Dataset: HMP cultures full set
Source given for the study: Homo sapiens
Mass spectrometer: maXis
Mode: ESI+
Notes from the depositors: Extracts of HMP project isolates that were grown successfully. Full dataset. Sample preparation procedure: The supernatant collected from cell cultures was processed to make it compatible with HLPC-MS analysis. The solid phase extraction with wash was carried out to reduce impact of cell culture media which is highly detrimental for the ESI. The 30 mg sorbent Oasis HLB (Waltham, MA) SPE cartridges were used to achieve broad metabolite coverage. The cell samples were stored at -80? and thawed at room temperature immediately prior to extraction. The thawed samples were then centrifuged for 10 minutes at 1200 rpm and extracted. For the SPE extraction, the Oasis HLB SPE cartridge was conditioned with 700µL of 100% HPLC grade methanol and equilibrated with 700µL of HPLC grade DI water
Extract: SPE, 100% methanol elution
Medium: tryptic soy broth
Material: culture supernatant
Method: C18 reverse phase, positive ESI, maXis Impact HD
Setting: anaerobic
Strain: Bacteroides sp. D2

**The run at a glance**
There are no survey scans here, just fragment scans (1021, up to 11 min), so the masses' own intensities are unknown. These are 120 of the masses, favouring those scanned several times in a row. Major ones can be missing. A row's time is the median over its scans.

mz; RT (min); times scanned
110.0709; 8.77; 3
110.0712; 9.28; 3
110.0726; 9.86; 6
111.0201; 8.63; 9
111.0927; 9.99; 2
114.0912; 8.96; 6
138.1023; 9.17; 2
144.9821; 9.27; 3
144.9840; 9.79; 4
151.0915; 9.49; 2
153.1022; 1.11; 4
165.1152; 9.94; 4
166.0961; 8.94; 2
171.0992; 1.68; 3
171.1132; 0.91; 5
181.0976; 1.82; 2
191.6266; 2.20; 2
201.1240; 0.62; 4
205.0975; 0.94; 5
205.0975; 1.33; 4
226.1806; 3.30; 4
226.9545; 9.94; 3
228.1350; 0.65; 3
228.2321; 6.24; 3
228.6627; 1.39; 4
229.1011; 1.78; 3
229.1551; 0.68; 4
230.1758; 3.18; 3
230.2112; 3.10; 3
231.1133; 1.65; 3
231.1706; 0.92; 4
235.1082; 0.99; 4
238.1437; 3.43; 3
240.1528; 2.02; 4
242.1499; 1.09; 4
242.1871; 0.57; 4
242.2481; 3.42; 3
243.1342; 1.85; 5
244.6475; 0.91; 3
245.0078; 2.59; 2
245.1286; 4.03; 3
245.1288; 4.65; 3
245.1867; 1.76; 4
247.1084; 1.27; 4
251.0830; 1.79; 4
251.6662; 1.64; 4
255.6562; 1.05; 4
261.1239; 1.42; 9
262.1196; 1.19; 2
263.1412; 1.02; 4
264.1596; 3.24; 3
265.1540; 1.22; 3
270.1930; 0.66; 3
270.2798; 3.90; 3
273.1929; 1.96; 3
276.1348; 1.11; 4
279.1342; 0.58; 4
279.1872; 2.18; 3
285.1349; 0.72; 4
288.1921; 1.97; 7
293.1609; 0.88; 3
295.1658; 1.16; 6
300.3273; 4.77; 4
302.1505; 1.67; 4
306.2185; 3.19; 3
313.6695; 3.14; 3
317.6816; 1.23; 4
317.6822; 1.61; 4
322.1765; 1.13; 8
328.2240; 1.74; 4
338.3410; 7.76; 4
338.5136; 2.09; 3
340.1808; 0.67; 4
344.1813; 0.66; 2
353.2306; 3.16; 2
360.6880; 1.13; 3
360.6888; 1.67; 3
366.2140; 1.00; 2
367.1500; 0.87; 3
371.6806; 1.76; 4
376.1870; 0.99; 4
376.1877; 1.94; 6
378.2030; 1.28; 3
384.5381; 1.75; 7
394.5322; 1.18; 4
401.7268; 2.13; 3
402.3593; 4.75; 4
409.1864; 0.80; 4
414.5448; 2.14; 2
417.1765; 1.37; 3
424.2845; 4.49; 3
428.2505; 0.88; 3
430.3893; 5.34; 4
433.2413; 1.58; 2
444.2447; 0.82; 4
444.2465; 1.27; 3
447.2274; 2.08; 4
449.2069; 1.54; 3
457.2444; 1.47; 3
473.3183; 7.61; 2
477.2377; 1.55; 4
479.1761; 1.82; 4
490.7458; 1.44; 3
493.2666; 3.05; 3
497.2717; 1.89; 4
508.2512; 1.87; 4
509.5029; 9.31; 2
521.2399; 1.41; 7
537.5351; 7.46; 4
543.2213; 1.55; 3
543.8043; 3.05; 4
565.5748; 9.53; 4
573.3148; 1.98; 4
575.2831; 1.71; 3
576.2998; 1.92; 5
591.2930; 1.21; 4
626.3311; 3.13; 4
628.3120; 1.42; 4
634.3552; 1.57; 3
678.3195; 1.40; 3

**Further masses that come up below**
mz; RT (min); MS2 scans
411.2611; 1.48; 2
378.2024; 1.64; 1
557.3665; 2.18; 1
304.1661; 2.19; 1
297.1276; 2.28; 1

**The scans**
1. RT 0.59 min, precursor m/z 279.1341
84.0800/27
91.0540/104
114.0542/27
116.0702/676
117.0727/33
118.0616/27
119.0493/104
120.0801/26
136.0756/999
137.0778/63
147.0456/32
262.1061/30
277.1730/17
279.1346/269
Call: Putatively tyrosyl-proline (C14H18N2O4, [M+H]+): NC(Cc1ccc(O)cc1)C(=O)N1CCCC1C(=O)O. (Organic acids and derivatives > Carboxylic acids and derivatives).
Annotated peaks: m/z 84.0800 C5H10N+ (loss of C9H9NO4) | m/z 91.0540 C7H7+ benzyl/tropylium | m/z 114.0542 C5H8NO2+ from *N1CCCC1C(=O)O | m/z 116.0702 C5H10NO2+ from *N1CCCC1C(=O)O | m/z 119.0493 C8H7O+ (loss of C6H12N2O3) | m/z 120.0801 C8H10N+ phenylalanine immonium | m/z 136.0756 C8H10NO+ tyrosine immonium | m/z 262.1061 C14H16NO4+ (loss of NH3) | m/z 279.1346 C14H19N2O4+ (precursor)

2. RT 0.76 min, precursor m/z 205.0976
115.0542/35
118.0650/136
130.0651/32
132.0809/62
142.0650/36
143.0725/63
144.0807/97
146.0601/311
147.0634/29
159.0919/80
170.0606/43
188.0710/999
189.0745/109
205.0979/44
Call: [M+H]+, C11H12N2O2, NC(Cc1c[nH]c2ccccc12)C(=O)O, Tryptophan [level 2] Alternative with the same formula: O=C(O)CNCc1c[nH]c2ccccc12. Compound class: Organoheterocyclic compounds / Indoles and derivatives.
Annotated peaks: m/z 115.0542 C9H7+ (loss of C2H6N2O2) | m/z 118.0650 C8H8N+ (loss of C3H5NO2) | m/z 130.0651 C9H8N+ (loss of C2H5NO2) | m/z 132.0809 C9H10N+ (loss of C2H3NO2) | m/z 142.0650 C10H8N+ (loss of CH5NO2) | m/z 144.0807 C10H10N+ (loss of CH3NO2) | m/z 146.0601 C9H8NO+ (loss of C2H5NO) | m/z 159.0919 C10H11N2+ (loss of CH2O2) | m/z 170.0606 C11H8NO+ (loss of H2O + NH3) | m/z 188.0710 C11H10NO2+ (loss of NH3) | m/z 205.0979 C11H13N2O2+ (precursor)

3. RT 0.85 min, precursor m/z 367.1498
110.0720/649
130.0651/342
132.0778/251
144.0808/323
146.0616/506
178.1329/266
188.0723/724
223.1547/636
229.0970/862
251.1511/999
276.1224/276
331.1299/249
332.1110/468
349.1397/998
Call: Likely 1-beta-D-Glucopyranosyl-L-tryptophan, NC(Cc1cn(C2OC(CO)C(O)C(O)C2O)c2ccccc12)C(=O)O or a close isomer (C17H22N2O7, [M+H]+). Confidence 0.78.
Annotated peaks: m/z 130.0651 C9H8N+ | m/z 144.0808 C10H10N+ | m/z 223.1547 C13H21NO2+• | m/z 229.0970 C13H13N2O2+ (loss of C4H10O5) | m/z 251.1511 C14H21NO3+• | m/z 276.1224 C15H18NO4+ (loss of C2H5NO3) | m/z 331.1299 C17H19N2O5+ (loss of 2 H2O) | m/z 332.1110 C17H18NO6+ (loss of H2O + NH3) | m/z 349.1397 C17H21N2O6+ (loss of H2O)

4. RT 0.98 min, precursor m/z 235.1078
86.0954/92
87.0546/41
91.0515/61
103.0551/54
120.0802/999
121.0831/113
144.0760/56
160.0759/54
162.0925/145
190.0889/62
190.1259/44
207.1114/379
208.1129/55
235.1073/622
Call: Likely CYCLO(-PHE-SER), O=C1NC(Cc2ccccc2)C(=O)NC1CO or a close isomer (C12H14N2O3, [M+H]+). Confidence 0.71. Likely class: Carboxylic acids and derivatives.
Annotated peaks: m/z 87.0546 C3H7N2O+ (loss of C9H8O2) | m/z 103.0551 C8H7+ (loss of C4H8N2O3) | m/z 120.0802 C8H10N+ (loss of C4H5NO3) | m/z 160.0759 C10H10NO+ (loss of C2H5NO2) | m/z 207.1114 C11H15N2O2+ (loss of CO) | m/z 235.1073 C12H15N2O3+ (precursor)

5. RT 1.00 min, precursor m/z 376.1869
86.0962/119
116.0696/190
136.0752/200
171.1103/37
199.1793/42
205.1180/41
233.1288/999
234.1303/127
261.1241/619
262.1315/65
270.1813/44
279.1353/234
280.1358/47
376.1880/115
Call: Likely Pro-Tyr-Pro, O=C(NC(Cc1ccc(O)cc1)C(=O)N1CCCC1C(=O)O)C1CCCN1 or a close isomer (C19H25N3O5, [M+H]+). Confidence 0.73.
Annotated peaks: m/z 86.0962 C5H12N+ | m/z 116.0696 C5H10NO2+ | m/z 136.0752 C8H10NO+ | m/z 205.1180 C8H17N2O4+ (loss of C11H9NO) | m/z 233.1288 C13H17N2O2+ (loss of C6H9NO3) | m/z 261.1241 C14H17N2O3+ (loss of C5H9NO2) | m/z 262.1315 C17H16N3+ | m/z 279.1353 C17H17N3O+• | m/z 376.1880 C19H26N3O5+ (precursor)

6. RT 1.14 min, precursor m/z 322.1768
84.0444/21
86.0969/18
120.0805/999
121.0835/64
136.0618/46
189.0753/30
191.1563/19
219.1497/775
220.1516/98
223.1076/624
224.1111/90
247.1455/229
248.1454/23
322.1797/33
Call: Likely Val-Phe-Gly, CC(C)C(N)C(=O)NC(Cc1ccccc1)C(=O)NCC(=O)O or a close isomer (C16H23N3O4, [M+H]+). Confidence 0.79. Likely class: Polypeptides.
Annotated peaks: m/z 120.0805 C8H10N+ | m/z 219.1497 C13H19N2O+ (loss of C3H5NO3) | m/z 223.1076 C11H15N2O3+ (loss of C5H9NO)

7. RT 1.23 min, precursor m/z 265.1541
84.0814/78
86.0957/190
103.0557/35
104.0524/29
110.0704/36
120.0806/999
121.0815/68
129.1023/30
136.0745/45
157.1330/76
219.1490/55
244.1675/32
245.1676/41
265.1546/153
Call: Likely Phenylalanylvaline, CC(C)C(NC(=O)C(N)Cc1ccccc1)C(=O)O or a close isomer (C14H20N2O3, [M+H]+). Confidence 0.90. Likely class: Carboxylic acids and derivatives.
Annotated peaks: m/z 84.0814 C5H10N+ (loss of C9H11NO3) | m/z 86.0957 C5H12N+ (loss of C9H9NO3) | m/z 120.0806 C8H10N+ (loss of C6H11NO3) | m/z 136.0745 C8H10NO+ (loss of C6H11NO2) | m/z 157.1330 C8H17N2O+ (loss of C6H4O2) | m/z 219.1490 C13H19N2O+ (loss of CH2O2) | m/z 265.1546 C14H21N2O3+ (precursor)

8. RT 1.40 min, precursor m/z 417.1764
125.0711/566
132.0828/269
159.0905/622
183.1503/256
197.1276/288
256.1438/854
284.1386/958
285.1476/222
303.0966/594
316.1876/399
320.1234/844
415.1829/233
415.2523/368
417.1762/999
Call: Likely O=C(O)CC(NC(=O)C(Cc1c[nH]c2ccccc12)NC(=O)C1CCCN1)C(=O)O or a close isomer (C20H24N4O6, [M+H]+). Confidence 0.77.
Annotated peaks: m/z 125.0711 C6H9N2O+ | m/z 159.0905 C10H11N2+ | m/z 197.1276 C10H17N2O2+ | m/z 256.1438 C15H18N3O+ (loss of C5H7NO5) | m/z 284.1386 C16H18N3O2+ (loss of C4H7NO4) | m/z 285.1476 C18H21O3+ (loss of C2H4N4O3) | m/z 303.0966 C15H15N2O5+ (loss of C5H10N2O) | m/z 316.1876 C17H24N4O2+• | m/z 320.1234 C15H18N3O5+ (loss of C5H7NO) | m/z 417.1762 C20H25N4O6+ (precursor)

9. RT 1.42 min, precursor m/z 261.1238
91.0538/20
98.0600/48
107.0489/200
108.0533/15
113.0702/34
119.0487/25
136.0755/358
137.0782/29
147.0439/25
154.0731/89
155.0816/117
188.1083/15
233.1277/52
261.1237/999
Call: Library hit: cyclo(tyrosyl-prolyl); C14H16N2O3; [M+H]+; N12CCCC1C(O)=NC(Cc1ccc(O)cc1)C2=O. Class: Carboxylic acids and derivatives.
Annotated peaks: m/z 91.0538 C7H7+ benzyl/tropylium | m/z 98.0600 C5H8NO+ (loss of C9H9NO2) | m/z 107.0489 C7H7O+ hydroxybenzyl | m/z 113.0702 C5H9N2O+ (loss of C9H8O2) | m/z 119.0487 C8H7O+ (loss of C6H10N2O2) | m/z 136.0755 C8H10NO+ tyrosine immonium | m/z 147.0439 C9H7O2+ (loss of C5H10N2O) | m/z 154.0731 C7H10N2O2+• | m/z 155.0816 C7H11N2O2+ from *C1N=C(O)C2CCCN2C1=O | m/z 233.1277 C13H17N2O2+ (loss of CO) | m/z 261.1237 C14H17N2O3+ (precursor)

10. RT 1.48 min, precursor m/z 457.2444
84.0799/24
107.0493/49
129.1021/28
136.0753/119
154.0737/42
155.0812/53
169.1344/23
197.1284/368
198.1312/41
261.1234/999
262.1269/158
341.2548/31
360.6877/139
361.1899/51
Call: Tentatively Mabetailiamide, CC(C)C1NC(=O)C2CCCN2C(=O)C(Cc2ccc(O)cc2)NC(=O)C2CCCN2C1=O or a related isomer (C24H32N4O5, [M+H]+). Confidence 0.59. Likely class: Carboxylic acids and derivatives.
Annotated peaks: m/z 107.0493 C7H7O+ | m/z 136.0753 C8H10NO+ | m/z 155.0812 C7H11N2O2+ | m/z 197.1284 C10H17N2O2+ | m/z 261.1234 C14H17N2O3+ (loss of C10H16N2O2) | m/z 361.1899 C23H25N2O2+

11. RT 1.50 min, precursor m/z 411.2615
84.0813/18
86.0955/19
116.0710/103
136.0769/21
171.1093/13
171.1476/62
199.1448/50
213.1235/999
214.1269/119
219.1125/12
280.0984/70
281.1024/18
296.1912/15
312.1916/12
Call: Likely CC(C)C(N)C(=O)NC(C(=O)N1CCCC1C(=O)N1CCCC1C(=O)O)C(C)C or a close isomer (C20H34N4O5, [M+H]+). Confidence 0.77. Likely class: Polypeptides.
Annotated peaks: m/z 116.0710 C5H10NO2+ | m/z 171.1476 C9H19N2O+ | m/z 199.1448 C10H19N2O2+ | m/z 213.1235 C10H17N2O3+ (loss of C10H18N2O2)

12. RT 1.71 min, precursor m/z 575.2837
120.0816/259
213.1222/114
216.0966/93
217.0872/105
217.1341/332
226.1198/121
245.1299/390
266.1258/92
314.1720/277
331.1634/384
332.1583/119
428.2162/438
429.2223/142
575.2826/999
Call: Likely NC(=O)CCC(NC(=O)C1CCCN1C(=O)C1CCCN1C(=O)C(N)Cc1ccccc1)C(=O)NC(CO)C(=O)O or a close isomer (C27H38N6O8, [M+H]+). Confidence 0.72. Likely class: Polypeptides.
Annotated peaks: m/z 120.0816 C8H10N+ | m/z 213.1222 C10H17N2O3+ | m/z 216.0966 C8H14N3O4+ | m/z 217.1341 C13H17N2O+ | m/z 245.1299 C19H17+ | m/z 331.1634 C18H23N2O4+ | m/z 332.1583 C17H22N3O4+ | m/z 428.2162 C23H30N3O5+ (loss of C4H9N3O3) | m/z 575.2826 C27H39N6O8+ (precursor)

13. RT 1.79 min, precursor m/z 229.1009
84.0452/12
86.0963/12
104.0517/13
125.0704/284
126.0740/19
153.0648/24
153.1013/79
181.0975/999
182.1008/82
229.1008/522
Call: Tentatively cyclo(methionylpropyl), CSCCC1NC(=O)C2CCCN2C1=O or a related isomer (C10H16N2O2S, [M+H]+). Confidence 0.60.
Annotated peaks: m/z 125.0704 C6H9N2O+ (loss of C4H8OS) | m/z 153.1013 C8H13N2O+ (loss of C2H4OS) | m/z 181.0975 C9H13N2O2+ (loss of CH4S) | m/z 229.1008 C10H17N2O2S+ (precursor)

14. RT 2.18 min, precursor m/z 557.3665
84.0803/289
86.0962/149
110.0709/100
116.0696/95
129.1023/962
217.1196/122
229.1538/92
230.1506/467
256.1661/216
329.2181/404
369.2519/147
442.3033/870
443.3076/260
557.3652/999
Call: Tentatively CCC(C)C(NC(=O)C(NC(=O)C(CCCCN)NC(=O)C(N)C(C)O)C(C)C)C(=O)N1CCCC1C(=O)O or a related isomer (C26H48N6O7, [M+H]+). Confidence 0.51.
Ranked candidates for C26H48N6O7 [M+H]+: CCC(C)C(NC(=O)C(NC(=O)C(CCCCN)NC(=O)C(N)C(C)O)C(C)C)C(=O)N1CCCC1C(=O)O (0.16) | not listed (0.84)
Annotated peaks: m/z 84.0803 C5H10N+ | m/z 86.0962 C5H12N+ | m/z 110.0709 C5H8N3+ | m/z 116.0696 C5H10NO2+ | m/z 129.1023 C6H13N2O+ | m/z 217.1196 C10H13N6+ | m/z 229.1538 C11H21N2O3+ | m/z 329.2181 C15H29N4O4+ | m/z 369.2519 C23H33N2O2+ | m/z 557.3652 C26H49N6O7+ (precursor)

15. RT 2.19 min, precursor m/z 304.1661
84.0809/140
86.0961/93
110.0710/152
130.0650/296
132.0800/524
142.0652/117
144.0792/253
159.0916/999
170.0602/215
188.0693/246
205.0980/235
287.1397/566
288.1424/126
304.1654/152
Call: Tentatively tryptophylvaline, CC(C)C(NC(=O)C(N)Cc1c[nH]c2ccccc12)C(=O)O or a related isomer (C16H21N3O3, [M+H]+). Confidence 0.56. Likely class: Carboxylic acids and derivatives.
Annotated peaks: m/z 84.0809 C5H10N+ | m/z 86.0961 C5H12N+ | m/z 110.0710 C5H8N3+ (loss of C11H14O3) | m/z 130.0650 C9H8N+ (loss of C7H14N2O3) | m/z 132.0800 C9H10N+ (loss of C7H12N2O3) | m/z 142.0652 C10H8N+ (loss of C6H14N2O3) | m/z 144.0792 C10H10N+ (loss of C6H12N2O3) | m/z 159.0916 C10H11N2+ (loss of C6H11NO3) | m/z 170.0602 C11H8NO+ (loss of C5H14N2O2) | m/z 188.0693 C11H10NO2+ (loss of C5H12N2O) | m/z 205.0980 C11H13N2O2+ (loss of C5H9NO) | m/z 287.1397 C16H19N2O3+ (loss of NH3) | m/z 304.1654 C16H22N3O3+ (precursor)

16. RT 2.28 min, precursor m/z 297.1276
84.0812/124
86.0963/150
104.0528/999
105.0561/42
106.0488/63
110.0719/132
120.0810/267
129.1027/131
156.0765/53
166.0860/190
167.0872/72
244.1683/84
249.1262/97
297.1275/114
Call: Tentatively H-Met-Phe-OH, CSCCC(N)C(=O)NC(Cc1ccccc1)C(=O)O or a related isomer (C14H20N2O3S, [M+H]+). Confidence 0.67. Likely class: Carboxylic acids and derivatives.
Annotated peaks: m/z 84.0812 C5H10N+ | m/z 86.0963 C5H12N+ | m/z 104.0528 C4H10NS+ (loss of C10H11NO3) | m/z 106.0488 C3H8NO3+ (loss of C11H13NS) | m/z 120.0810 C8H10N+ (loss of C6H11NO3S) | m/z 129.1027 C6H13N2O+ (loss of C8H8O2S) | m/z 166.0860 C9H12NO2+ (loss of C5H9NOS) | m/z 297.1275 C14H21N2O3S+ (precursor)

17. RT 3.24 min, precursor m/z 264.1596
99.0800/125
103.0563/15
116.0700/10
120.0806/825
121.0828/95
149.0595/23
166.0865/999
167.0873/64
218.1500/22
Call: Putatively Phe-C6:0 (C15H21NO3, [M+H]+): CCCCCC(=O)NC(Cc1ccccc1)C(=O)O.
Annotated peaks: m/z 99.0800 C6H11O+ from *C(=O)CCCCC | m/z 120.0806 C8H10N+ phenylalanine immonium | m/z 149.0595 C9H9O2+ from *C(Cc1ccccc1)C(=O)O | m/z 166.0865 C9H12NO2+ from *NC(Cc1ccccc1)C(=O)O

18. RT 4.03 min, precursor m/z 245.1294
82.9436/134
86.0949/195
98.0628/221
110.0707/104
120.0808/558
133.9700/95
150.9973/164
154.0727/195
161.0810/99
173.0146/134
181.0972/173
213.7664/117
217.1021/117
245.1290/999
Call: Tentatively cyclo(L-Phe-D-Pro), O=C1NC(Cc2ccccc2)C(=O)N2CCCC12 or a related isomer (C14H16N2O2, [M+H]+).

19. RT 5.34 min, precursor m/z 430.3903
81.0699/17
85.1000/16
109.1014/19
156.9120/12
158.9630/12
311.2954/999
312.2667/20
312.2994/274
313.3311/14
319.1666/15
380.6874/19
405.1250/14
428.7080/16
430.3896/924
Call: Tentatively bis(2-hydroxyethyl)-methyl-(2-octadecanoyloxyethyl)azanium, CCCCCCCCCCCCCCCCCC(=O)OCC[N+](C)(CCO)CCO or a related isomer (C25H52NO4, [M]+). Confidence 0.61.
Annotated peaks: m/z 311.2954 C20H39O2+ (loss of C5H13NO2) | m/z 430.3896 C25H52NO4+ (precursor)

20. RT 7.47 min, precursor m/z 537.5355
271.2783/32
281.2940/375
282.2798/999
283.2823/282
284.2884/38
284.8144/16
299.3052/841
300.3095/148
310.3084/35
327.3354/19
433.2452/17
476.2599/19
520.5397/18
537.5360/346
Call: Tentatively N-[2-(hexadecanoylamino)ethyl]hexadecanamide, CCCCCCCCCCCCCCCC(=O)NCCNC(=O)CCCCCCCCCCCCCCC or a related isomer (C34H68N2O2, [M+H]+). Confidence 0.67. Likely class: Fatty Acyls.
Annotated peaks: m/z 281.2940 C18H37N2+ | m/z 282.2798 C18H36NO+ | m/z 299.3052 C18H39N2O+ | m/z 537.5360 C34H69N2O2+ (precursor)

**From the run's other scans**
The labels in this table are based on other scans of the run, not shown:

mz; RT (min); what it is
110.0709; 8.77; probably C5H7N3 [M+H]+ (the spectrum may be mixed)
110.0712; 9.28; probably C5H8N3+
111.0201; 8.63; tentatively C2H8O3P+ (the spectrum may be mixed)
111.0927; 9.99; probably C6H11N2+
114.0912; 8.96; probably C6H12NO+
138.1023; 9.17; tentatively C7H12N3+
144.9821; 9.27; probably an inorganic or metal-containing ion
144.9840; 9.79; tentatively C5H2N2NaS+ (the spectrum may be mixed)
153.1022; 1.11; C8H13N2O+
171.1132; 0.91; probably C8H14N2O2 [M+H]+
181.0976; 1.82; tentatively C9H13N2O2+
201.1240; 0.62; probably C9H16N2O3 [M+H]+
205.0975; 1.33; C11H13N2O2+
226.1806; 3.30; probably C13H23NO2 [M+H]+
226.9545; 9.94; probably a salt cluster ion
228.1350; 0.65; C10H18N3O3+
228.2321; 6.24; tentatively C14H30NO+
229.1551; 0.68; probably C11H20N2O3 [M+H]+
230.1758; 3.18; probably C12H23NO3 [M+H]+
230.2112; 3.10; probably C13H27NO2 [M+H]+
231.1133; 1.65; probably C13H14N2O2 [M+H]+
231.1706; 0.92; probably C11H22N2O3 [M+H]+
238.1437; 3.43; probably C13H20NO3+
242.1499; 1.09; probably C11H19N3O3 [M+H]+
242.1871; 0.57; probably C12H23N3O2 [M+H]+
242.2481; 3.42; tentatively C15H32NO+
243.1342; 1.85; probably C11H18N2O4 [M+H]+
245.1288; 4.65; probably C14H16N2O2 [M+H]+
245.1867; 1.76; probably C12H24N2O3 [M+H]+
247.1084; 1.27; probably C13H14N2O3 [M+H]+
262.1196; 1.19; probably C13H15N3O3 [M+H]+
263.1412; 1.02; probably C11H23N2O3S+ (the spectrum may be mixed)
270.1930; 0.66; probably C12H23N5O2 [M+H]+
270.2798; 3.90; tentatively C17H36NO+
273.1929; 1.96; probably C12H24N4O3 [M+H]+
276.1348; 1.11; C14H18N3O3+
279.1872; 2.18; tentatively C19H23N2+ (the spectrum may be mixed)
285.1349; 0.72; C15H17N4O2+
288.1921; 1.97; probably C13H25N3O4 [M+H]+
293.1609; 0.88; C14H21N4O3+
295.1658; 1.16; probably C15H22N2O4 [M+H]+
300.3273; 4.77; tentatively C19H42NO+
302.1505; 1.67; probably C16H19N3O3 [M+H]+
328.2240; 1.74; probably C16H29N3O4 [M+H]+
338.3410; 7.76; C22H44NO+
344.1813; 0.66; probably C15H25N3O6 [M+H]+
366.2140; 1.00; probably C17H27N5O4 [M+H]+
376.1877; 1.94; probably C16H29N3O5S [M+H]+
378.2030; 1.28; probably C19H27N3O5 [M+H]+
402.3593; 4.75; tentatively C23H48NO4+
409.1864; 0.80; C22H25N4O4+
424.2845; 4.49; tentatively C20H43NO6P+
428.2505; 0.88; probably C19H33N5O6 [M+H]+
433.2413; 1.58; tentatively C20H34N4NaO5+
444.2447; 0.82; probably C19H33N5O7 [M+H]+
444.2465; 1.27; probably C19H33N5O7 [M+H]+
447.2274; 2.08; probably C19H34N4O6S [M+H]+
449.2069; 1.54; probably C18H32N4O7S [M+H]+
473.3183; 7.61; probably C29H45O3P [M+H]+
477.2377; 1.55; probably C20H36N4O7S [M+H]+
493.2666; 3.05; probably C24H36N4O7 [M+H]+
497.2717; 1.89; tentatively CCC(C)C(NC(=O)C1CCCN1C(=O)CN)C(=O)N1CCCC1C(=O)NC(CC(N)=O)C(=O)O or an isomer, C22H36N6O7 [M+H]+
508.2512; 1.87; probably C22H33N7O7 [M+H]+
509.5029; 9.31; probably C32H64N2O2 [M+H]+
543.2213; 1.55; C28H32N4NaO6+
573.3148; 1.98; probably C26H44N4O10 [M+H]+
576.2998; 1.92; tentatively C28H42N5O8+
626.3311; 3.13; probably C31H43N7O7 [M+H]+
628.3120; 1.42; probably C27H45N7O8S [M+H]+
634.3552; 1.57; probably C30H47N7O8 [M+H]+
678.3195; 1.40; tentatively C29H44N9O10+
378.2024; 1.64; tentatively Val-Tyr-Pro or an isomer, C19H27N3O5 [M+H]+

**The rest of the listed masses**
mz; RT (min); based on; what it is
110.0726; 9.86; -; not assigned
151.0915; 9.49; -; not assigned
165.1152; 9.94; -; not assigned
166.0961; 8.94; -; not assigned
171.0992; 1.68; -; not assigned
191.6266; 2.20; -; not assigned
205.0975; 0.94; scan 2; putatively Tryptophan or an isomer, C11H12N2O2 [M+H]+
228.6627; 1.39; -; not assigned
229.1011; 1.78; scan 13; tentatively cyclo(methionylpropyl) or an isomer, C10H16N2O2S [M+H]+
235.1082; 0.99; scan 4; likely CYCLO(-PHE-SER) or an isomer, C12H14N2O3 [M+H]+
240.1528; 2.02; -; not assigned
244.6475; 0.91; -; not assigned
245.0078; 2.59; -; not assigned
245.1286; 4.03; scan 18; tentatively cyclo(L-Phe-D-Pro) or an isomer, C14H16N2O2 [M+H]+
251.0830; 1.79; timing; probably [M+Na]+ of the molecule that gives 229.1011 (tentatively cyclo(methionylpropyl) or an isomer)
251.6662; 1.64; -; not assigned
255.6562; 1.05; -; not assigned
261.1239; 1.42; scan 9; putatively cyclo(tyrosyl-prolyl), C14H16N2O3 [M+H]+
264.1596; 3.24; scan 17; putatively Phe-C6:0, C15H21NO3 [M+H]+
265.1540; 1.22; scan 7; likely Phenylalanylvaline or an isomer, C14H20N2O3 [M+H]+
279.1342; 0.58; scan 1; putatively tyrosyl-proline, C14H18N2O4 [M+H]+
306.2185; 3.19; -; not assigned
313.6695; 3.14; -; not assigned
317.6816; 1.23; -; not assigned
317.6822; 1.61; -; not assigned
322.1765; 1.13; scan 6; likely Val-Phe-Gly or an isomer, C16H23N3O4 [M+H]+
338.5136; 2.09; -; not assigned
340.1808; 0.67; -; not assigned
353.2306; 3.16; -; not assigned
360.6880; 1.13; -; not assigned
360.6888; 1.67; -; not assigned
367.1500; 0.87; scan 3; likely 1-beta-D-Glucopyranosyl-L-tryptophan or an isomer, C17H22N2O7 [M+H]+
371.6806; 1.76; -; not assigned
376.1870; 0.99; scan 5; likely Pro-Tyr-Pro or an isomer, C19H25N3O5 [M+H]+
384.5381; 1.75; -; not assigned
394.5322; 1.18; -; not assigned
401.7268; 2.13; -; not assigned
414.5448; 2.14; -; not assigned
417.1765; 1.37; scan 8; likely O=C(O)CC(NC(=O)C(Cc1c[nH]c2ccccc12)NC(=O)C1CCCN1)C(=O)O or an isomer, C20H24N4O6 [M+H]+
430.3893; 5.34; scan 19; tentatively bis(2-hydroxyethyl)-methyl-(2-octadecanoyloxyethyl)azanium or an isomer, C25H52NO4 [M]+, usually a lab contaminant
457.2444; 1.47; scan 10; tentatively Mabetailiamide or an isomer, C24H32N4O5 [M+H]+
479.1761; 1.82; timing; probably [2M+Na]+ of the molecule that gives 229.1011 (tentatively cyclo(methionylpropyl) or an isomer)
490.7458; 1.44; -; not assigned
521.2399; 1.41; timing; probably [2M+H]+ of the molecule that gives 261.1239 (putatively cyclo(tyrosyl-prolyl))
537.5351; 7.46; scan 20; tentatively N-[2-(hexadecanoylamino)ethyl]hexadecanamide or an isomer, C34H68N2O2 [M+H]+, usually a lab contaminant
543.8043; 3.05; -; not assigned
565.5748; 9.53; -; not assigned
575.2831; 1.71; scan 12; likely NC(=O)CCC(NC(=O)C1CCCN1C(=O)C1CCCN1C(=O)C(N)Cc1ccccc1)C(=O)NC(CO)C(=O)O or an isomer, C27H38N6O8 [M+H]+
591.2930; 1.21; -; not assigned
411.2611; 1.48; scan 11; likely CC(C)C(N)C(=O)NC(C(=O)N1CCCC1C(=O)N1CCCC1C(=O)O)C(C)C or an isomer, C20H34N4O5 [M+H]+
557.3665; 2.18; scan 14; tentatively CCC(C)C(NC(=O)C(NC(=O)C(CCCCN)NC(=O)C(N)C(C)O)C(C)C)C(=O)N1CCCC1C(=O)O or an isomer, C26H48N6O7 [M+H]+
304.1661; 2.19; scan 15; tentatively tryptophylvaline or an isomer, C16H21N3O3 [M+H]+
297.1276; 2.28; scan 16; tentatively H-Met-Phe-OH or an isomer, C14H20N2O3S [M+H]+

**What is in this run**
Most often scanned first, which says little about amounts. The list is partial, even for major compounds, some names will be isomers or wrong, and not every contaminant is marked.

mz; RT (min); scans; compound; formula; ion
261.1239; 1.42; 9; putatively cyclo(tyrosyl-prolyl); C14H16N2O3; [M+H]+
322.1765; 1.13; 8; likely Val-Phe-Gly or an isomer; C16H23N3O4; [M+H]+
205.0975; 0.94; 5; putatively Tryptophan or an isomer; C11H12N2O2; [M+H]+
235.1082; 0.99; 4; likely CYCLO(-PHE-SER) or an isomer; C12H14N2O3; [M+H]+
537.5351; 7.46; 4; tentatively N-[2-(hexadecanoylamino)ethyl]hexadecanamide or an isomer, usually a lab contaminant; C34H68N2O2; [M+H]+
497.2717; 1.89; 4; tentatively CCC(C)C(NC(=O)C1CCCN1C(=O)CN)C(=O)N1CCCC1C(=O)NC(CC(N)=O)C(=O)O or an isomer; C22H36N6O7; [M+H]+
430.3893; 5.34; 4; tentatively bis(2-hydroxyethyl)-methyl-(2-octadecanoyloxyethyl)azanium or an isomer, usually a lab contaminant; C25H52NO4; [M]+
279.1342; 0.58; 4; putatively tyrosyl-proline; C14H18N2O4; [M+H]+
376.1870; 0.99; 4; likely Pro-Tyr-Pro or an isomer; C19H25N3O5; [M+H]+
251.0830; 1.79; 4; tentatively cyclo(methionylpropyl) or an isomer; C10H16N2O2S; probably [M+Na]+
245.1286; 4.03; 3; tentatively cyclo(L-Phe-D-Pro) or an isomer; C14H16N2O2; [M+H]+
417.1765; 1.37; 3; likely O=C(O)CC(NC(=O)C(Cc1c[nH]c2ccccc12)NC(=O)C1CCCN1)C(=O)O or an isomer; C20H24N4O6; [M+H]+
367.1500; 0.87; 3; likely 1-beta-D-Glucopyranosyl-L-tryptophan or an isomer; C17H22N2O7; [M+H]+
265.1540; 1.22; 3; likely Phenylalanylvaline or an isomer; C14H20N2O3; [M+H]+
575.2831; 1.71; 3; likely NC(=O)CCC(NC(=O)C1CCCN1C(=O)C1CCCN1C(=O)C(N)Cc1ccccc1)C(=O)NC(CO)C(=O)O or an isomer; C27H38N6O8; [M+H]+
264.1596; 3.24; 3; putatively Phe-C6:0; C15H21NO3; [M+H]+
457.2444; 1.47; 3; tentatively Mabetailiamide or an isomer; C24H32N4O5; [M+H]+
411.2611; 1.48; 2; likely CC(C)C(N)C(=O)NC(C(=O)N1CCCC1C(=O)N1CCCC1C(=O)O)C(C)C or an isomer; C20H34N4O5; [M+H]+
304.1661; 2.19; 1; tentatively tryptophylvaline or an isomer; C16H21N3O3; [M+H]+
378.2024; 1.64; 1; tentatively Val-Tyr-Pro or an isomer; C19H27N3O5; [M+H]+
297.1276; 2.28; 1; tentatively H-Met-Phe-OH or an isomer; C14H20N2O3S; [M+H]+
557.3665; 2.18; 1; tentatively CCC(C)C(NC(=O)C(NC(=O)C(CCCCN)NC(=O)C(N)C(C)O)C(C)C)C(=O)N1CCCC1C(=O)O or an isomer; C26H48N6O7; [M+H]+